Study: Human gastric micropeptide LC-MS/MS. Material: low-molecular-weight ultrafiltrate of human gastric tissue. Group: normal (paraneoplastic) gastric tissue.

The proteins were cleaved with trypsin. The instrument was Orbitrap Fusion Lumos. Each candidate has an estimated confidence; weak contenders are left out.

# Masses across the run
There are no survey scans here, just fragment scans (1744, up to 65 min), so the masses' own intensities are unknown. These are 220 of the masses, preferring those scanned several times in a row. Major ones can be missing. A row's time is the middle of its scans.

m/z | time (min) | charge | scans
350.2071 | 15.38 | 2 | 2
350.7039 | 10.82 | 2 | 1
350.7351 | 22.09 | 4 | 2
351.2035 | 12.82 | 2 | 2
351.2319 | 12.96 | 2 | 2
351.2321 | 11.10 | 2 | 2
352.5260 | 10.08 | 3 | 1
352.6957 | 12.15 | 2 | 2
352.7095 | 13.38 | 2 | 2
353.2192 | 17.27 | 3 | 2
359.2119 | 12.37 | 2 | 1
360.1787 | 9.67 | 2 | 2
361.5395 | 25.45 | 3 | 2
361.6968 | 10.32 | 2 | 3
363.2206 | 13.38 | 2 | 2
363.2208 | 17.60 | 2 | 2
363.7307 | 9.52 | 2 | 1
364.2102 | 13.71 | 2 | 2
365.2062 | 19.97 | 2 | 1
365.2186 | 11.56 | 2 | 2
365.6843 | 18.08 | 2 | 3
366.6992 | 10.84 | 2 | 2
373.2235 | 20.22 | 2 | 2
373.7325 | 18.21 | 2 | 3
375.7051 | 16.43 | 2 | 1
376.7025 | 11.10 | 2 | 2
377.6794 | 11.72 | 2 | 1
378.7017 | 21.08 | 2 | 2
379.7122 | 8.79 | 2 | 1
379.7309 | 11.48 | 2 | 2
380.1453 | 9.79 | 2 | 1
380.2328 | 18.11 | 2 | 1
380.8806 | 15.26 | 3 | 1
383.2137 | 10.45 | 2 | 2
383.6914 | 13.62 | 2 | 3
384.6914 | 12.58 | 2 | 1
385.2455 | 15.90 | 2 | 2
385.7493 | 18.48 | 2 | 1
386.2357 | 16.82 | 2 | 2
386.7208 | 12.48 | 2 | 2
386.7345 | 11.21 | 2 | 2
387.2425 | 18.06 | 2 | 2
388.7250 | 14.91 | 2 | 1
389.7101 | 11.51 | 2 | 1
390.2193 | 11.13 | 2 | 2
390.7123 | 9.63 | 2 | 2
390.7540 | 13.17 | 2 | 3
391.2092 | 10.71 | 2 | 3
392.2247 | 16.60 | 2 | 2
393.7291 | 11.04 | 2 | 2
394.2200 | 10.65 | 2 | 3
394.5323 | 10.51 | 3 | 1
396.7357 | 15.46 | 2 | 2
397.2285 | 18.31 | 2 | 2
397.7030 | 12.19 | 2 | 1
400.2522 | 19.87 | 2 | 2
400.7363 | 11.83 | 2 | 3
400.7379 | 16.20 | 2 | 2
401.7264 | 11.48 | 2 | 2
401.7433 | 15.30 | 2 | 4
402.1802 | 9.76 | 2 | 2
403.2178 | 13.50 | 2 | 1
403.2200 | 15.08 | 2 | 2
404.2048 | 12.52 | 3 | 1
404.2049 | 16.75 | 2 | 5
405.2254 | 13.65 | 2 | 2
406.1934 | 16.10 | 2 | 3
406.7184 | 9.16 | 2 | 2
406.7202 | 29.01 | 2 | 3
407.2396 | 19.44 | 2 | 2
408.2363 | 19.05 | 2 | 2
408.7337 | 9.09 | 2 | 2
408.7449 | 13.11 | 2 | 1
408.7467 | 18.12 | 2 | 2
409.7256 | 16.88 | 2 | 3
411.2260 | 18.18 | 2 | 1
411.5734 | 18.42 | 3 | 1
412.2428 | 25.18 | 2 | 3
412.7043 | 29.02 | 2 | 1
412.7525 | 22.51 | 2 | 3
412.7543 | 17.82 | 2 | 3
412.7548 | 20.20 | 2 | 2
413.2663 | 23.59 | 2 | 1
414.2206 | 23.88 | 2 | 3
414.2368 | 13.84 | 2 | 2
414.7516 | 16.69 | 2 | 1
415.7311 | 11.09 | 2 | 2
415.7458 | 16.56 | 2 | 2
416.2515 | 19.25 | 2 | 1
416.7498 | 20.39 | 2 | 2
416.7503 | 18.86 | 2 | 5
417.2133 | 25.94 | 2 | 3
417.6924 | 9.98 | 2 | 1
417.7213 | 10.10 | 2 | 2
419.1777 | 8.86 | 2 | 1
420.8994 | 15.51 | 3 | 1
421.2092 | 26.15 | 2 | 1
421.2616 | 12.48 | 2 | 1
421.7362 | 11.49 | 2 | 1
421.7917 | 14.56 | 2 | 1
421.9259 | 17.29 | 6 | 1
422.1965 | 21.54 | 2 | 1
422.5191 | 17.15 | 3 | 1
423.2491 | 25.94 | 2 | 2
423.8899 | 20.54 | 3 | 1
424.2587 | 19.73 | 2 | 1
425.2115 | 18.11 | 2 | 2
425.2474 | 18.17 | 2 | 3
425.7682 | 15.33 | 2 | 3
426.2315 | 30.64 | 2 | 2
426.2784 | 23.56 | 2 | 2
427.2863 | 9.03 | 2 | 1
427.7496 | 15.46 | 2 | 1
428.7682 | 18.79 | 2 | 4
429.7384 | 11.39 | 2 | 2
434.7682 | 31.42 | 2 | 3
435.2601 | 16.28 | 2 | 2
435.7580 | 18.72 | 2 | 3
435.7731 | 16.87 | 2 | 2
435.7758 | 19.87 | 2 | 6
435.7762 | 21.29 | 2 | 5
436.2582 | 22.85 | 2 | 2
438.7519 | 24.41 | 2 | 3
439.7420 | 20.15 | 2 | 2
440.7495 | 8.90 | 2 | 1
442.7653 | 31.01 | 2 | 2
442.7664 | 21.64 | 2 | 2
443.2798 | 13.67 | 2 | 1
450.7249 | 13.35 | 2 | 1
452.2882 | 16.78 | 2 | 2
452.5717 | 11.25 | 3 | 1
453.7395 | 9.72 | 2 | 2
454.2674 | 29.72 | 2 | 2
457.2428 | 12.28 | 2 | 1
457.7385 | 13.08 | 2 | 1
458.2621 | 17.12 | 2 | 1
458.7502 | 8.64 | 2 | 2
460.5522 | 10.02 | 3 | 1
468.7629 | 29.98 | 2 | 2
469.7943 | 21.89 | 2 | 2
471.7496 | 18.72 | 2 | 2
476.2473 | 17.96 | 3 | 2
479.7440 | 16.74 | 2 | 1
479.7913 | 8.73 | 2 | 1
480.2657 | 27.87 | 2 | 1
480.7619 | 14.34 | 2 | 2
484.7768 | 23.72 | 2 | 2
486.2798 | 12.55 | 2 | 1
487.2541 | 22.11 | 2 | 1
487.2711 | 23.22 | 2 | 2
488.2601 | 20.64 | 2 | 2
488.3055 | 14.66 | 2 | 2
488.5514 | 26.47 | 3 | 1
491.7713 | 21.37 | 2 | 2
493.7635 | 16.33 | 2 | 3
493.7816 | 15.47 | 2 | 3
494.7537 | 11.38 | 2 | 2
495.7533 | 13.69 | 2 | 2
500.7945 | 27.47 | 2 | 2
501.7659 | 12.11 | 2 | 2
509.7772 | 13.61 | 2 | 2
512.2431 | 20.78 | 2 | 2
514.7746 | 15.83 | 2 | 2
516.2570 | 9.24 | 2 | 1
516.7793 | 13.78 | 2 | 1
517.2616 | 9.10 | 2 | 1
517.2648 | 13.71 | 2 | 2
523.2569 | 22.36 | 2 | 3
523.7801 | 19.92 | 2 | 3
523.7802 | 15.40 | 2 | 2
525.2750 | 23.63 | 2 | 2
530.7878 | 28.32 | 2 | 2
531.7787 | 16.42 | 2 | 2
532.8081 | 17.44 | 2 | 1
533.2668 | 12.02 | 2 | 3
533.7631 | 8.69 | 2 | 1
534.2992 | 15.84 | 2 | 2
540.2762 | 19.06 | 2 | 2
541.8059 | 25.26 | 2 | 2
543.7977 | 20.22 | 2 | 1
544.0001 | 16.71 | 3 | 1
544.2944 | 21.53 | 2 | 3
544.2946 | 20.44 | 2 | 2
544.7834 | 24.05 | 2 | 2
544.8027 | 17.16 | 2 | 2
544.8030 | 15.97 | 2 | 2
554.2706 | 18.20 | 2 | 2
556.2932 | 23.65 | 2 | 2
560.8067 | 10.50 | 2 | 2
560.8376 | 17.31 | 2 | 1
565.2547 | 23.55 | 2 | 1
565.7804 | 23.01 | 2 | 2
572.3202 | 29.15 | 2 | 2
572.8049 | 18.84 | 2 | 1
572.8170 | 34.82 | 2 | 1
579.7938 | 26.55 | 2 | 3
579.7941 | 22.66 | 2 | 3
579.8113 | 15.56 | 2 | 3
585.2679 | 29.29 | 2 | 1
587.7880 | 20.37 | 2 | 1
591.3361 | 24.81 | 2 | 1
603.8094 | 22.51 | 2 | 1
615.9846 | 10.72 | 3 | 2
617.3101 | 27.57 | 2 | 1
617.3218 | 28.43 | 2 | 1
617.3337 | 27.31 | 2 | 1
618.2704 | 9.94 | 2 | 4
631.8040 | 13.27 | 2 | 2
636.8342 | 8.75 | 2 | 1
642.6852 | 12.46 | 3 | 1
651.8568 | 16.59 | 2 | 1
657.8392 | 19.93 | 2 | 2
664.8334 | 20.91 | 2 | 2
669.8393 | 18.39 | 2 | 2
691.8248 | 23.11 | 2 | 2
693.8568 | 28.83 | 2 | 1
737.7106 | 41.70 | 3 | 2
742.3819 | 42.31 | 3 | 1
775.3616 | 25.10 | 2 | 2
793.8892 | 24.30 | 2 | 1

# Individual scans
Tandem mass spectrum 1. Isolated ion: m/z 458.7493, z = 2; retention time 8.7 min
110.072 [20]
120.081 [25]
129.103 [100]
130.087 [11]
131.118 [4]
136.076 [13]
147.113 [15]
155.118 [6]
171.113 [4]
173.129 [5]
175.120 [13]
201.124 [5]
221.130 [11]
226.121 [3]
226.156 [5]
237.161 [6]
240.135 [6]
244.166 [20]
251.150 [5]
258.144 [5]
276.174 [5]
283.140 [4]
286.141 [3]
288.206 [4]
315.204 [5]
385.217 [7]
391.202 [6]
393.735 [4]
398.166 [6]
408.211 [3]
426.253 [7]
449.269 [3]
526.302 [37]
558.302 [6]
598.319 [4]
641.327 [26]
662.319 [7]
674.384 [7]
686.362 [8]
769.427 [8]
Peak labels: 120.081 (imm(F)) | 129.103 (y1-H2O) | 130.087 (y1-NH3) | 147.113 (y1) | 226.156 (y2-H2O) | 244.166 (y2) | 276.174 (b2) | 283.140 (internal PNA) | 315.204 (y3) | 385.217 (y7++) | 391.202 (b3) | 526.302 (y5) | 641.327 (y6) | 769.427 (y7)
Assignment: FKDPNAPK 0.99

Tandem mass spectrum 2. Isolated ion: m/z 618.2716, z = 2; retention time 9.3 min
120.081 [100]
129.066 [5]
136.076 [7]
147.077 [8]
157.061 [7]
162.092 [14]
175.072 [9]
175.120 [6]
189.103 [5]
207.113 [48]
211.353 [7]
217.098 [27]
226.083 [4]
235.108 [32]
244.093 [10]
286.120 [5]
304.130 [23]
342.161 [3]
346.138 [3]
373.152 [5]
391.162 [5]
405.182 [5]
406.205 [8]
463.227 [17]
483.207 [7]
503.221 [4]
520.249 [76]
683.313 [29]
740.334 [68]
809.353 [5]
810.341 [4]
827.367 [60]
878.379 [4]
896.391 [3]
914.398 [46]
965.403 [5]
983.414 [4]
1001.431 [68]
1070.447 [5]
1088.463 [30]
Peak labels: 120.081 (imm(F)) | 136.076 (imm(Y)) | 147.077 (internal SS-CO) | 157.061 (internal SS-H2O) | 175.072 (internal SS) | 175.120 (y1) | 207.113 (a2) | 217.098 (b2-H2O) | 235.108 (b2) | 304.130 (b3-H2O) | 342.161 (y7++) | 391.162 (b4-H2O) | 405.182 (y9-H2O++) | 406.205 (y4) | 463.227 (y5) | 503.221 (y6-NH3) | 520.249 (y6) | 683.313 (y7) | 740.334 (y8) | 809.353 (y9-H2O) | 810.341 (y9-NH3) | 827.367 (y9) | 896.391 (y10-H2O) | 914.398 (y10) | 983.414 (y11-H2O) | 1001.431 (y11) | 1070.447 (y12-H2O) | 1088.463 (y12)
Assignment: FSSSSGYGGGSSR 0.99

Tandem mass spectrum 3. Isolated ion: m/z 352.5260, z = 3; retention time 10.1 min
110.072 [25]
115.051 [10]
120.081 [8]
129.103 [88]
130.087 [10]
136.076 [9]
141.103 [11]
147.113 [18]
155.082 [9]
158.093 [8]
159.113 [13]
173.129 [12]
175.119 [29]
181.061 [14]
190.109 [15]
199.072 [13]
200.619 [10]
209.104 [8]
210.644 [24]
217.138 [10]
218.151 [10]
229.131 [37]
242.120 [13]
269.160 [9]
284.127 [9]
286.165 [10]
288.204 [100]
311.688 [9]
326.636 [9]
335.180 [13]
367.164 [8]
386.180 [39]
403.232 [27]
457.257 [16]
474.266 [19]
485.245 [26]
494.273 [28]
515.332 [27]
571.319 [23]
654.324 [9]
Peak labels: 115.051 (b2) | 158.093 (y1-NH3) | 175.119 (y1) | 284.127 (internal PAD) | 286.165 (y5++) | 288.204 (y2) | 386.180 (b4) | 403.232 (y3) | 474.266 (y4) | 485.245 (b5) | 571.319 (y5)
Assignment: GGDRVPADLR 0.50; or GGDRVPADIR 0.50

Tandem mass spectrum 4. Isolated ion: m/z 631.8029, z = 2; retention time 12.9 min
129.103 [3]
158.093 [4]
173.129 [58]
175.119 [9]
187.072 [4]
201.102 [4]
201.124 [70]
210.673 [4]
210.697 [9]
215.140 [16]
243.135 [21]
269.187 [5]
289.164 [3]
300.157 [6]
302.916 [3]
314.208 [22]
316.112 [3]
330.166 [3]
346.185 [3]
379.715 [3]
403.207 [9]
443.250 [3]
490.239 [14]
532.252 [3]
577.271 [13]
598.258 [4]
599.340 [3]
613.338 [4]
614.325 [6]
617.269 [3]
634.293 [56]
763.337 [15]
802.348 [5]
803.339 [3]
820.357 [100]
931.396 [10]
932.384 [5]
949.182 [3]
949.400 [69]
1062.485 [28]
Peak labels: 158.093 (y1-NH3) | 173.129 (a2) | 175.119 (y1) | 187.072 (internal EG) | 201.124 (b2) | 215.140 (internal LE-CO) | 243.135 (internal LE) | 289.164 (y3) | 300.157 (internal LEG) | 314.208 (b3) | 316.112 (internal EGE) | 346.185 (y4) | 403.207 (y5) | 443.250 (b4) | 490.239 (y6) | 577.271 (y7) | 617.269 (y8-NH3) | 634.293 (y8) | 763.337 (y9) | 802.348 (y10-H2O) | 820.357 (y10) | 931.396 (y11-H2O) | 949.400 (y11) | 1062.485 (y12)
Assignment: SLLEGEGSSGGGGR 0.99

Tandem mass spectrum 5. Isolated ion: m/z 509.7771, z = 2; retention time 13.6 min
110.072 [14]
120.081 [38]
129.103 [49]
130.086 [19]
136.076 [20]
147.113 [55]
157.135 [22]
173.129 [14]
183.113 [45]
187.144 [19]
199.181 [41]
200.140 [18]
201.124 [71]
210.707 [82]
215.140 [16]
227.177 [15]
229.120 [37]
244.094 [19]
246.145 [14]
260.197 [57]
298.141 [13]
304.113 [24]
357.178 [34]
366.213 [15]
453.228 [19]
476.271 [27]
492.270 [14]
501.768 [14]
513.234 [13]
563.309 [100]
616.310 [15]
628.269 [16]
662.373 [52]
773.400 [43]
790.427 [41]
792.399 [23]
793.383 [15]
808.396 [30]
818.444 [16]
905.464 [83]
Peak labels: 129.103 (y1-H2O) | 130.086 (y1-NH3) | 147.113 (y1) | 201.124 (a2) | 229.120 (b2) | 244.094 (internal DQ) | 260.197 (y2) | 304.113 (internal SSE) | 357.178 (b3) | 453.228 (y8++) | 476.271 (y4) | 563.309 (y5) | 662.373 (y6) | 773.400 (y7-NH3) | 790.427 (y7) | 905.464 (y8)
Assignment: LDQVSSEIK 0.99

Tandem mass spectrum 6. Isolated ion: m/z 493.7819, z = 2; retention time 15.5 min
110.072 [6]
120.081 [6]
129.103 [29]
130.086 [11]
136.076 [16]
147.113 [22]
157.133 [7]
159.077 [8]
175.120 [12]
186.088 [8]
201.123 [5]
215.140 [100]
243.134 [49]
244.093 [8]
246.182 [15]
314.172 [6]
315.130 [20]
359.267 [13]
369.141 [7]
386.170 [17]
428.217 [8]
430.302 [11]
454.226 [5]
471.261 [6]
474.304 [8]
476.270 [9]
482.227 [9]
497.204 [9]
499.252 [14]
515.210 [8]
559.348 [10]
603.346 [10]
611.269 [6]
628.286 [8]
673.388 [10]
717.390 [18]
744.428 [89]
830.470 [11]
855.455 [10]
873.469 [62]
Peak labels: 129.103 (y1-H2O) | 130.086 (y1-NH3) | 147.113 (y1) | 186.088 (internal AN) | 215.140 (a2) | 243.134 (b2) | 244.093 (internal NE) | 246.182 (y2) | 314.172 (b3) | 315.130 (internal EAN) | 359.267 (y3) | 386.170 (internal ANEA) | 428.217 (b4) | 430.302 (y4) | 559.348 (y5) | 611.269 (b6-NH3) | 673.388 (y6) | 744.428 (y7) | 855.455 (y8-H2O) | 873.469 (y8)
Assignment: IEANEALVK 0.99

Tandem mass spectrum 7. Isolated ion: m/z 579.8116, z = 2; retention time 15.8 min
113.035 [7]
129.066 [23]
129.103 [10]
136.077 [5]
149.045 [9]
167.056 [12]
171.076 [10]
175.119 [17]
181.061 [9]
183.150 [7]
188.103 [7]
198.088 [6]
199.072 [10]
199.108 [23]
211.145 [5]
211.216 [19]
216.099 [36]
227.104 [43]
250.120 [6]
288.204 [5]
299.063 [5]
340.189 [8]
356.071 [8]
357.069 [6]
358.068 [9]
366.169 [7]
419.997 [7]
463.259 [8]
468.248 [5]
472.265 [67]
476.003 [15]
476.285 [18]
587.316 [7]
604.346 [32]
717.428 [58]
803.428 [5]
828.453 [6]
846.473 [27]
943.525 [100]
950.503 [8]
Peak labels: 175.119 (y1) | 188.103 (a2) | 198.088 (b2-H2O) | 199.072 (b2-NH3) | 199.108 (internal PE-CO) | 216.099 (b2) | 227.104 (internal PE) | 288.204 (y2) | 340.189 (internal PEI) | 463.259 (y8-H2O++) | 468.248 (internal PEIQ) | 472.265 (y8++) | 476.285 (y4) | 587.316 (y5-NH3) | 604.346 (y5) | 717.428 (y6) | 828.453 (y7-H2O) | 846.473 (y7) | 943.525 (y8)
Assignment: TNPEIQSTLR 0.99

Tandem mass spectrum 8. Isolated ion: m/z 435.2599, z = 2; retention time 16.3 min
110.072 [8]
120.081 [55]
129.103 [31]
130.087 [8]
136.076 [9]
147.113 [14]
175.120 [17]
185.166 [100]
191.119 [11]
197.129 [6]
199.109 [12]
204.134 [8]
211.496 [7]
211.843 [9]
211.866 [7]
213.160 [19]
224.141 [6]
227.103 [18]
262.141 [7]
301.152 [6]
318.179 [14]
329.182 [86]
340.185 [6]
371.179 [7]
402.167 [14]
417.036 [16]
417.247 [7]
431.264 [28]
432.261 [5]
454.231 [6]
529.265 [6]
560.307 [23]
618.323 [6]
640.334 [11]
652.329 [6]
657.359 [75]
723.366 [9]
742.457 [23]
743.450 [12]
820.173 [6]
Peak labels: 129.103 (y1-H2O) | 130.087 (y1-NH3) | 147.113 (y1) | 185.166 (a2) | 199.109 (internal PE-CO) | 204.134 (y2) | 213.160 (b2) | 227.103 (internal PE) | 301.152 (y3-NH3) | 318.179 (y3) | 329.182 (y6++) | 340.185 (internal IPE) | 431.264 (y4) | 454.231 (internal PELN) | 560.307 (y5) | 640.334 (y6-NH3) | 657.359 (y6)
Assignment: VIPELNGK 0.99

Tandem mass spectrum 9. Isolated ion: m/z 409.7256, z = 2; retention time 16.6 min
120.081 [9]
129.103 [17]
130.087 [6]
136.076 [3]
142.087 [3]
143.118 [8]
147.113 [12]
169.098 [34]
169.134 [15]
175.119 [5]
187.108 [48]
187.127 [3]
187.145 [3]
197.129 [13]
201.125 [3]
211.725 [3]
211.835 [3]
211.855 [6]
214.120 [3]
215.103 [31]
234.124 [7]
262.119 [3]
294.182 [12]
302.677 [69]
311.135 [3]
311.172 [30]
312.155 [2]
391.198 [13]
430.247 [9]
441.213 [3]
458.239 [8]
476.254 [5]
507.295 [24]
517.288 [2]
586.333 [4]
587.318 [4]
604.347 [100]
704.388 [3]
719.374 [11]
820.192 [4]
Peak labels: 120.081 (imm(F)) | 129.103 (y1-H2O) | 130.087 (y1-NH3) | 147.113 (y1) | 169.134 (internal PV-CO) | 187.108 (a2) | 197.129 (internal PV) | 214.120 (internal VN) | 215.103 (b2) | 234.124 (internal NF-CO) | 262.119 (internal NF) | 294.182 (y2) | 302.677 (y5++) | 311.172 (internal PVN) | 312.155 (b3) | 391.198 (y3-NH3) | 458.239 (internal PVNF) | 507.295 (y4) | 587.318 (y5-NH3) | 604.347 (y5) | 719.374 (y6)
Assignment: VDPVNFK 0.90

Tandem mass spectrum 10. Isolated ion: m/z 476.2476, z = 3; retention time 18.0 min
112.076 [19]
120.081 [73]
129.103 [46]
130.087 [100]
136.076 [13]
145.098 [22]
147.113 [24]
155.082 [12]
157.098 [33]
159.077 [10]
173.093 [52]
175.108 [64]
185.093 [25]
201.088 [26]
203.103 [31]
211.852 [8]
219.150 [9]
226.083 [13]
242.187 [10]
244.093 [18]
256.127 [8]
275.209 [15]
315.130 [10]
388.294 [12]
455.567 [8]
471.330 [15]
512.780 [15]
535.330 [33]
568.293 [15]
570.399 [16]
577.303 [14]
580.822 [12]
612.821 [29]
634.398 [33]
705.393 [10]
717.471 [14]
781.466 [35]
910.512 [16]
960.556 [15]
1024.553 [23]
Peak labels: 120.081 (imm(F)) | 129.103 (y1-H2O) | 130.087 (y1-NH3) | 145.098 (internal TA-CO) | 147.113 (y1) | 155.082 (internal TA-H2O) | 173.093 (internal TA) | 175.108 (a2) | 185.093 (b2-H2O) | 201.088 (internal AE) | 203.103 (b2) | 226.083 (internal EN-H2O) | 242.187 (internal LK) | 244.093 (internal EN) | 256.127 (b3-H2O) | 275.209 (y2) | 315.130 (internal AEN) | 388.294 (y3) | 471.330 (y4-CH4SO) | 512.780 (y8++) | 535.330 (y4) | 568.293 (y9-H2O++) | 570.399 (y5-CH4SO) | 577.303 (y9++) | 580.822 (y10-CH4SO++) | 612.821 (y10++) | 634.398 (y5) | 717.471 (y6-CH4SO) | 781.466 (y6) | 910.512 (y7) | 960.556 (y8-CH4SO) | 1024.553 (y8)
Assignment: TTAENEFVM(ox)LKK 0.99

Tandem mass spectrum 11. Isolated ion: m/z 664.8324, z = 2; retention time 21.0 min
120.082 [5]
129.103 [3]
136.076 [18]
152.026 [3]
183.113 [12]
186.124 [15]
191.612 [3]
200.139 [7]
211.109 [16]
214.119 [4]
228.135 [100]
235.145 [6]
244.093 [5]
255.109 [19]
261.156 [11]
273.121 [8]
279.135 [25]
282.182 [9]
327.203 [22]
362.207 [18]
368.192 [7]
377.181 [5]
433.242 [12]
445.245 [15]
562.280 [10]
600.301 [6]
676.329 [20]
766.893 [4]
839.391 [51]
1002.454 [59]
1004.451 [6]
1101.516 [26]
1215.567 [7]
Peak labels: 129.103 (y1-H2O) | 136.076 (imm(Y)) | 186.124 (y2-H2O) | 200.139 (a2) | 211.109 (b2-NH3) | 214.119 (internal NV) | 228.135 (b2) | 244.093 (internal NE) | 261.156 (y3) | 327.203 (b3) | 362.207 (y4) | 377.181 (internal NVY) | 433.242 (y5) | 562.280 (y6) | 676.329 (y7) | 839.391 (y8) | 1002.454 (y9) | 1101.516 (y10) | 1215.567 (y11)
Assignment: INVYYNEATGGK 0.99

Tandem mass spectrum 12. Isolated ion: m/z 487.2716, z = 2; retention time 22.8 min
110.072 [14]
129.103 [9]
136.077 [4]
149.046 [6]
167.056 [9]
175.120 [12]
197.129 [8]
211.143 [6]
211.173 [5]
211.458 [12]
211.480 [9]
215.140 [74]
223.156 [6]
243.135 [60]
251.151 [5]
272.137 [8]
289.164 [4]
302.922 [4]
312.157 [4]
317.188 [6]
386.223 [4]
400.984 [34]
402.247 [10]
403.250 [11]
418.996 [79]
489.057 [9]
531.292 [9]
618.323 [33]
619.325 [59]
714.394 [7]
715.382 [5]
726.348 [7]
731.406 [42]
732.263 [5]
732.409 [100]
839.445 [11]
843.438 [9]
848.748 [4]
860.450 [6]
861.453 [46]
Peak labels: 175.120 (y1) | 215.140 (a2) | 243.135 (b2) | 272.137 (y2-NH3) | 289.164 (y2) | 402.247 (y3) | 531.292 (y4) | 618.323 (y5) | 731.406 (y6) | 860.450 (y7)
Assignment: IEISELNR 0.99

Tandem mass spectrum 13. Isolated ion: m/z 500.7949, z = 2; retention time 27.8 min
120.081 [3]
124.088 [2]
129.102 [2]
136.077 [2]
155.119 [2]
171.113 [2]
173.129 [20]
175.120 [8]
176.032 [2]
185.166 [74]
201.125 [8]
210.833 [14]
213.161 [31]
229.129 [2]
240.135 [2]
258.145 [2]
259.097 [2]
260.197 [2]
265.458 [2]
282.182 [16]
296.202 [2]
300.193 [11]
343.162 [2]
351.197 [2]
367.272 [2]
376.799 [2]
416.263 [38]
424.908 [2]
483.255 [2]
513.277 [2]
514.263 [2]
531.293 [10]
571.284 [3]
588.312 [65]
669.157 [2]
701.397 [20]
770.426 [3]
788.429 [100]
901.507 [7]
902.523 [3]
Peak labels: 171.113 (internal IG) | 173.129 (internal LS-CO) | 175.120 (y1) | 185.166 (a2) | 201.125 (internal LS) | 213.161 (b2) | 229.129 (y2-NH3) | 240.135 (internal SIG-H2O) | 258.145 (internal SIG) | 282.182 (b3-H2O) | 300.193 (b3) | 343.162 (internal IGDG) | 416.263 (y4) | 513.277 (y5-H2O) | 514.263 (y5-NH3) | 531.293 (y5) | 571.284 (y6-NH3) | 588.312 (y6) | 701.397 (y7) | 770.426 (y8-H2O) | 788.429 (y8) | 901.507 (y9)
Assignment: VLSIGDGIAR 0.99

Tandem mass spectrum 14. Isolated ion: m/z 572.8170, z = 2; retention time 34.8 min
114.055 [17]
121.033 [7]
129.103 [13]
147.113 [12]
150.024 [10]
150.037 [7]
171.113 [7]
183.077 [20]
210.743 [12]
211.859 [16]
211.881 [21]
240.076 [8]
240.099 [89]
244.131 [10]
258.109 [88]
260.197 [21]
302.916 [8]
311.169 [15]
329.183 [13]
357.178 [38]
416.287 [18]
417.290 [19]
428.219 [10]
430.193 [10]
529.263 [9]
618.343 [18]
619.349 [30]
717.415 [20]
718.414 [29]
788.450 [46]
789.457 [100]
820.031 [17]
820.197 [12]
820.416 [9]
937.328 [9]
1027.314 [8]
Peak labels: 114.055 (b1) | 129.103 (y1-H2O) | 147.113 (y1) | 171.113 (internal VA) | 183.077 (b2-H2O) | 240.099 (b3-H2O) | 244.131 (internal SGV) | 258.109 (b3) | 260.197 (y2) | 329.183 (a4) | 357.178 (b4) | 416.287 (y4) | 428.219 (b5) | 618.343 (y6) | 717.415 (y7) | 788.450 (y8)
Assignment: (ac)-ASGVAVSDGVIK 0.99

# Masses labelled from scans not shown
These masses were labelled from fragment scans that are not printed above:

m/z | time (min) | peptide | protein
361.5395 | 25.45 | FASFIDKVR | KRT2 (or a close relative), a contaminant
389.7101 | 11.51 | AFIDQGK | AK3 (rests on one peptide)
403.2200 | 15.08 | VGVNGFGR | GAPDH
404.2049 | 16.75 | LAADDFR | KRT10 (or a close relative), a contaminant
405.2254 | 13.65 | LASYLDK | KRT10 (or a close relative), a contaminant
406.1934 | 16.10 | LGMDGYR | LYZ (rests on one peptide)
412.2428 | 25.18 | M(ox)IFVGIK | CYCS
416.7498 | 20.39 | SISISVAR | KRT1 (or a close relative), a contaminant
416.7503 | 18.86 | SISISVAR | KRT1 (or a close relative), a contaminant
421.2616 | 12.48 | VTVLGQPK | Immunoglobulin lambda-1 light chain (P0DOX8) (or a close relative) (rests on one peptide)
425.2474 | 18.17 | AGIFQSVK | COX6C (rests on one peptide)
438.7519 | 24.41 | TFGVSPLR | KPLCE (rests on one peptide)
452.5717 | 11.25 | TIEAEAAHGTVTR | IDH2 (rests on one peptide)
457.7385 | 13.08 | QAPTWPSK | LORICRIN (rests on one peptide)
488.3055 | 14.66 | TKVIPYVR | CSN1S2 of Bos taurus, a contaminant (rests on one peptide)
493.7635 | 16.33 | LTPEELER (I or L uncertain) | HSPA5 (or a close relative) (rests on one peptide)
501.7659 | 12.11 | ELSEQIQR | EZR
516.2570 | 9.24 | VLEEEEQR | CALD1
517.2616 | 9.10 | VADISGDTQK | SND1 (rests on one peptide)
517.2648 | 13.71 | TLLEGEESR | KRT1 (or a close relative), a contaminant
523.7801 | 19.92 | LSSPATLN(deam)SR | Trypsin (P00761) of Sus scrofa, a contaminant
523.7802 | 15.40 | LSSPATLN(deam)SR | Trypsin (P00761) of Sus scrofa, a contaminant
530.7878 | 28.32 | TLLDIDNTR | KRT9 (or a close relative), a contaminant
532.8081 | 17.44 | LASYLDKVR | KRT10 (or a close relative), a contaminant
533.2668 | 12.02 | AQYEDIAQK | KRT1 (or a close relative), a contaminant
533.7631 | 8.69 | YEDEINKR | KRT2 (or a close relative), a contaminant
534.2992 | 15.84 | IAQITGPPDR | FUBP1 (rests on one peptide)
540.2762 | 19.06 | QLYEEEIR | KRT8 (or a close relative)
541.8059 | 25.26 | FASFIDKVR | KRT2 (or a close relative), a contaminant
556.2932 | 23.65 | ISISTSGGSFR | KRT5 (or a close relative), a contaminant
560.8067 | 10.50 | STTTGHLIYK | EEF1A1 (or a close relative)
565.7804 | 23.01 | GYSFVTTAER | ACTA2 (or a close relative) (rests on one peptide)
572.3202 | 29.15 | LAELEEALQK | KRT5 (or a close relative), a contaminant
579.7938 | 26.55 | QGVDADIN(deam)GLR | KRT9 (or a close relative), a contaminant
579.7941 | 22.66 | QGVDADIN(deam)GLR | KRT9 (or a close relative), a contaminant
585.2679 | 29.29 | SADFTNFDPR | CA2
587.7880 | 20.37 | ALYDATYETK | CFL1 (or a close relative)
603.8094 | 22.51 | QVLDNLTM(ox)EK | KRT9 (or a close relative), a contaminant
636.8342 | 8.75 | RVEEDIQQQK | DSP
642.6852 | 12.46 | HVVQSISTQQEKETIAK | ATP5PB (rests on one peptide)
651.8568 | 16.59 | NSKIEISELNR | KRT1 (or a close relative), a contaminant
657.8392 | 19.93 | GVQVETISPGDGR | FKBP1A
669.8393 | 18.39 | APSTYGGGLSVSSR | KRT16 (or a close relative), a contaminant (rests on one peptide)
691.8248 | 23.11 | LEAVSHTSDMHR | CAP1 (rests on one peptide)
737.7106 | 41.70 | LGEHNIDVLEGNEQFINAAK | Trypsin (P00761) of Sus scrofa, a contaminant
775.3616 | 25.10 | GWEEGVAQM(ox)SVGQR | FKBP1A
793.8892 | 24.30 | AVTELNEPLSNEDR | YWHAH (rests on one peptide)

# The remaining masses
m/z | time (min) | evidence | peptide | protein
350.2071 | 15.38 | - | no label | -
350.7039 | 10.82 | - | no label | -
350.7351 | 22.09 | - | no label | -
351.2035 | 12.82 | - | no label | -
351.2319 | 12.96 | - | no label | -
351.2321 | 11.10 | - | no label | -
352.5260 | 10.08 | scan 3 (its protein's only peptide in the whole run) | GGDRVPADLR (I or L uncertain) | ATP1A2 (or a close relative) (rests on one peptide)
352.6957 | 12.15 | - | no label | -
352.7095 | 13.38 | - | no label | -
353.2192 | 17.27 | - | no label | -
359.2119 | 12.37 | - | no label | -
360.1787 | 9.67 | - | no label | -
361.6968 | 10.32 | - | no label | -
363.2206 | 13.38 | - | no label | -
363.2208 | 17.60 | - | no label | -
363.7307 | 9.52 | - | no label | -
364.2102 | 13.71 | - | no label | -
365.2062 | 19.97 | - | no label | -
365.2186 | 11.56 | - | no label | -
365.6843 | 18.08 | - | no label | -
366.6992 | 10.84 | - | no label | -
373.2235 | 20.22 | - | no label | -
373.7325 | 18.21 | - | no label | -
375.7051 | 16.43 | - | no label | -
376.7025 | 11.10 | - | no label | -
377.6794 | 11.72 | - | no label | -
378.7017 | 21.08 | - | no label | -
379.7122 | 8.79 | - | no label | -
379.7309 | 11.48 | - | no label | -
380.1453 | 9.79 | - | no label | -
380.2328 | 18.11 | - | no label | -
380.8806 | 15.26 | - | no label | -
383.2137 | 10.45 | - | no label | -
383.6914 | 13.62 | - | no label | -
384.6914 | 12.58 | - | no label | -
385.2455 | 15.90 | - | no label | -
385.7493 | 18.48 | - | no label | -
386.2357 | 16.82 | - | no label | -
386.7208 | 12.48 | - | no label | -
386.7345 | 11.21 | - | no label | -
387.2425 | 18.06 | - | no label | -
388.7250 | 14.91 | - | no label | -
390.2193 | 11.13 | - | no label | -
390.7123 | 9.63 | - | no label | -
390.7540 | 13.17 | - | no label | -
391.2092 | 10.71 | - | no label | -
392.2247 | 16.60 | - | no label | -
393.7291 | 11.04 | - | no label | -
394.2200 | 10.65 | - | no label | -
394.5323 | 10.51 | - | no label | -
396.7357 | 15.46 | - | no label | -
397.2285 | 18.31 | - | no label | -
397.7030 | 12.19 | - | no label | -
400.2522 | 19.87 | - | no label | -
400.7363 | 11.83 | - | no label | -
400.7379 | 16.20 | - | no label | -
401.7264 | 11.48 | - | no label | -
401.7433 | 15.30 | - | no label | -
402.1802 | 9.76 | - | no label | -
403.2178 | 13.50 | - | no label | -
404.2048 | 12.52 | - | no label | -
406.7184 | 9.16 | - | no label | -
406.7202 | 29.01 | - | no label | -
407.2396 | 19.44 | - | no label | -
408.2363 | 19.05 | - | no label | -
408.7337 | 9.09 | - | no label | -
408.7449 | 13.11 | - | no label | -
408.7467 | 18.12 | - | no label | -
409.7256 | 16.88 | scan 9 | VDPVNFK | HBA1 (or a close relative)
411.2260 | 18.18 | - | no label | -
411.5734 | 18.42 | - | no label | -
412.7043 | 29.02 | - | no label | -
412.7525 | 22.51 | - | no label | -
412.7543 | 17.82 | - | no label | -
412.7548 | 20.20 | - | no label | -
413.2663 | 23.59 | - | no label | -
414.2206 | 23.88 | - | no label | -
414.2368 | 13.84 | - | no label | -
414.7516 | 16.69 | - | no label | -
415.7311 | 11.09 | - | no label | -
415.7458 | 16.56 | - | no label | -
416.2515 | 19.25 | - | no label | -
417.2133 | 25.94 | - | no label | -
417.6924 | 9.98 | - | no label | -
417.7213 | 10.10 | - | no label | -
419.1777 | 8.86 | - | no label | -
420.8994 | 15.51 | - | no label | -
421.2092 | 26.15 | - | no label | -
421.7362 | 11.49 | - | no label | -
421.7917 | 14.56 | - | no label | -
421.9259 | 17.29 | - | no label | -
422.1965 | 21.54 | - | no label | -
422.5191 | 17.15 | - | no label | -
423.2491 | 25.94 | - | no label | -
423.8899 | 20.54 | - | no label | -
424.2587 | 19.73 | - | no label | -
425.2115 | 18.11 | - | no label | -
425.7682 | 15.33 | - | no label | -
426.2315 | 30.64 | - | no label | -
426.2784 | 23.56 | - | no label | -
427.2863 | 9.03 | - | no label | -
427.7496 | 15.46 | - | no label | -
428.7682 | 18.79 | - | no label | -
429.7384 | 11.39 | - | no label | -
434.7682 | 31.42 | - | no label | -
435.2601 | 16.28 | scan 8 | VIPELNGK | GAPDH
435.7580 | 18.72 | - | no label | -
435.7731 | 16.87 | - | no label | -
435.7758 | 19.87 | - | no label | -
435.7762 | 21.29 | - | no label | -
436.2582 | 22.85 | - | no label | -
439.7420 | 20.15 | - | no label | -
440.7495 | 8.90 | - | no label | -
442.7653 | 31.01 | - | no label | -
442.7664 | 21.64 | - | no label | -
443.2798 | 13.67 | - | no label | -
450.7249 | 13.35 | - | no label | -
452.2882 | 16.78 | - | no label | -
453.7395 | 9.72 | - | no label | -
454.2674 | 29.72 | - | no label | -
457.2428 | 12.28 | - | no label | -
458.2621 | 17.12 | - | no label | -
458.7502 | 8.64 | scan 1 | FKDPNAPK | HMGB1 (or a close relative)
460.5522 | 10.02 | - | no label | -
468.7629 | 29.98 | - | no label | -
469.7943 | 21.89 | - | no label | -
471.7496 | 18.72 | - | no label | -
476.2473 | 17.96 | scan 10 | TTAENEFVM(ox)LKK | KRT5 (or a close relative), a contaminant
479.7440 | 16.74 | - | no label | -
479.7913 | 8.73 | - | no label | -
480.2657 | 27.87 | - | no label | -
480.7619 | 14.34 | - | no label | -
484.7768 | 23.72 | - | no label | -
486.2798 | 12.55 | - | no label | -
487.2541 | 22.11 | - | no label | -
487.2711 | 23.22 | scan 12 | IEISELNR | KRT2 (or a close relative), a contaminant
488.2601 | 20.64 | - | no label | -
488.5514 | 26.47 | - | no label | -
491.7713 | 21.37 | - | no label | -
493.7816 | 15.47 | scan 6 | IEANEALVK | ATP5F1D
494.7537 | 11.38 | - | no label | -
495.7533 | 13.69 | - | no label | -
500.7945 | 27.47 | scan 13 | VLSIGDGIAR | ATP5F1A
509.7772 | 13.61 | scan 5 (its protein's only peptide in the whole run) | LDQVSSEIK | HSD17B12 (rests on one peptide)
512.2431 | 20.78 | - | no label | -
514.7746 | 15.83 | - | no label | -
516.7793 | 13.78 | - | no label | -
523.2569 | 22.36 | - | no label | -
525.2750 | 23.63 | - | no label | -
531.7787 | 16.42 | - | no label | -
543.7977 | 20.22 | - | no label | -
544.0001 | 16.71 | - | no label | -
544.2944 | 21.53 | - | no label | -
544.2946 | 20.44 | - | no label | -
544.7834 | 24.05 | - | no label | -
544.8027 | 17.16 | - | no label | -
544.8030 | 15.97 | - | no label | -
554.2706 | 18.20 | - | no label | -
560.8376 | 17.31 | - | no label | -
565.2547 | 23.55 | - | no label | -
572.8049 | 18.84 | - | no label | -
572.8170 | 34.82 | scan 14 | (ac)-ASGVAVSDGVIK | CFL1
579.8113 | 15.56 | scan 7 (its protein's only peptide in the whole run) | TNPEIQSTLR | CASP14, a contaminant (rests on one peptide)
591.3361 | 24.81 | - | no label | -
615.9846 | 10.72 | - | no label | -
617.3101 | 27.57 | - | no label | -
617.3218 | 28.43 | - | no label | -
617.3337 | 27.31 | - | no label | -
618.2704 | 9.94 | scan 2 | FSSSSGYGGGSSR | KRT9 (or a close relative), a contaminant
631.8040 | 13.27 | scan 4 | SLLEGEGSSGGGGR | KRT10 (or a close relative), a contaminant
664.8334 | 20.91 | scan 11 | INVYYNEATGGK | TUBB4B
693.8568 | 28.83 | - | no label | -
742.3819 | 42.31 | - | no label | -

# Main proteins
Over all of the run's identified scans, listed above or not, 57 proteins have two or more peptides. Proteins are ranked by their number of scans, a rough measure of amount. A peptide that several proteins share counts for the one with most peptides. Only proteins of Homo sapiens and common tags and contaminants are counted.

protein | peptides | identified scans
Trypsin (P00761, Sus scrofa), a common contaminant | 4 | 45
Keratin, type I cytoskeletal 9 (KRT9, P35527), a common contaminant | 8 | 24
Keratin, type II cytoskeletal 1 (KRT1, P04264), a common contaminant | 10 | 21
Keratin, type II cytoskeletal 2 epidermal (KRT2, P35908), a common contaminant | 11 | 20
Keratin, type II cytoskeletal 5 (KRT5, P13647), a common contaminant | 13 | 19
Keratin, type I cytoskeletal 10 (KRT10, P13645), a common contaminant | 9 | 19
Actin, cytoplasmic 2 (ACTG1, P63261) (or a close relative) | 12 | 17
Polyubiquitin-C (UBC, P0CG48) (or a close relative) | 6 | 14
Keratin, type I cytoskeletal 14 (KRT14, P02533) (or a close relative), a common contaminant | 7 | 8
Albumin (ALB, P02768) | 6 | 8
ATP synthase F(1) complex subunit alpha, mitochondrial (ATP5F1A, P25705) | 6 | 7
Hemoglobin subunit alpha (HBA1, P69905) | 5 | 7
Keratin, type II cytoskeletal 6A (KRT6A, P02538) (or a close relative), a common contaminant | 6 | 6
LIM and SH3 domain protein 1 (LASP1, Q14847) | 6 | 6
Cytochrome c (CYCS, P99999) | 6 | 6
Drebrin-like protein (DBNL, Q9UJU6) | 4 | 6
Transgelin (TAGLN, Q01995) | 4 | 4
Endoplasmin (HSP90B1, P14625) | 4 | 4
60 kDa heat shock protein, mitochondrial (HSPD1, P10809) | 4 | 4
Hemoglobin subunit beta (HBB, P68871) | 4 | 4
High mobility group protein B1 (HMGB1, P09429) | 3 | 4
Elongation factor 1-alpha 1 (EEF1A1, P68104) (or a close relative) | 3 | 4
Glyceraldehyde-3-phosphate dehydrogenase (GAPDH, P04406) | 3 | 4
Small ubiquitin-related modifier 2 (SUMO2, P61956) | 3 | 4
Ezrin (EZR, P15311) | 3 | 4
Tubulin-specific chaperone A (TBCA, O75347) | 3 | 4
Keratin, type II cytoskeletal 8 (KRT8, P05787) | 3 | 4
ATP synthase F(1) complex subunit delta, mitochondrial (ATP5F1D, P30049) | 2 | 4
Peptidyl-prolyl cis-trans isomerase FKBP1A (FKBP1A, P62942) | 2 | 4
ATP synthase F(1) complex subunit beta, mitochondrial (ATP5F1B, P06576) | 3 | 3
Desmoplakin (DSP, P15924) | 3 | 3
Protein disulfide-isomerase (P4HB, P07237) | 3 | 3
Cytoplasmic dynein 1 intermediate chain 2 (DYNC1I2, Q13409) | 3 | 3
Heat shock protein beta-1 (HSPB1, P04792) | 3 | 3
Tubulin beta-4B chain (TUBB4B, P68371) | 2 | 3
Heterogeneous nuclear ribonucleoprotein U (HNRNPU, Q00839) | 2 | 2
Heat shock protein HSP 90-alpha (HSP90AA1, P07900) | 2 | 2
Cofilin-1 (CFL1, P23528) | 2 | 2
Creatine kinase B-type (CKB, P12277) | 2 | 2
Prohibitin-2 (PHB2, Q99623) | 2 | 2
T-complex protein 1 subunit zeta (CCT6A, P40227) | 2 | 2
ADP/ATP translocase 2 (SLC25A5, P05141) | 2 | 2
Small ribosomal subunit protein eS6 (RPS6, P62753) | 2 | 2
Caldesmon (CALD1, Q05682) | 2 | 2
Cytochrome c oxidase subunit 5B, mitochondrial (COX5B, P10606) | 2 | 2
Heat shock cognate 71 kDa protein (HSPA8, P11142) | 2 | 2
Large ribosomal subunit protein uL29 (RPL35, P42766) | 2 | 2
Alpha-enolase (ENO1, P06733) | 2 | 2
Heterogeneous nuclear ribonucleoproteins A2/B1 (HNRNPA2B1, P22626) | 2 | 2
ATPase inhibitor, mitochondrial (ATP5IF1, Q9UII2) | 2 | 2
ATP synthase F(0) complex subunit e, mitochondrial (ATP5ME, P56385) | 2 | 2
Peptidyl-prolyl cis-trans isomerase FKBP3 (FKBP3, Q00688) | 2 | 2
Protein NDRG1 (NDRG1, Q92597) | 2 | 2
Carbonic anhydrase 2 (CA2, P00918) | 2 | 2
Large ribosomal subunit protein eL13 (RPL13, P26373) | 2 | 2
Signal recognition particle 14 kDa protein (SRP14, P37108) | 2 | 2
Albumin (ALB, P02769, Bos taurus), a common contaminant | 2 | 2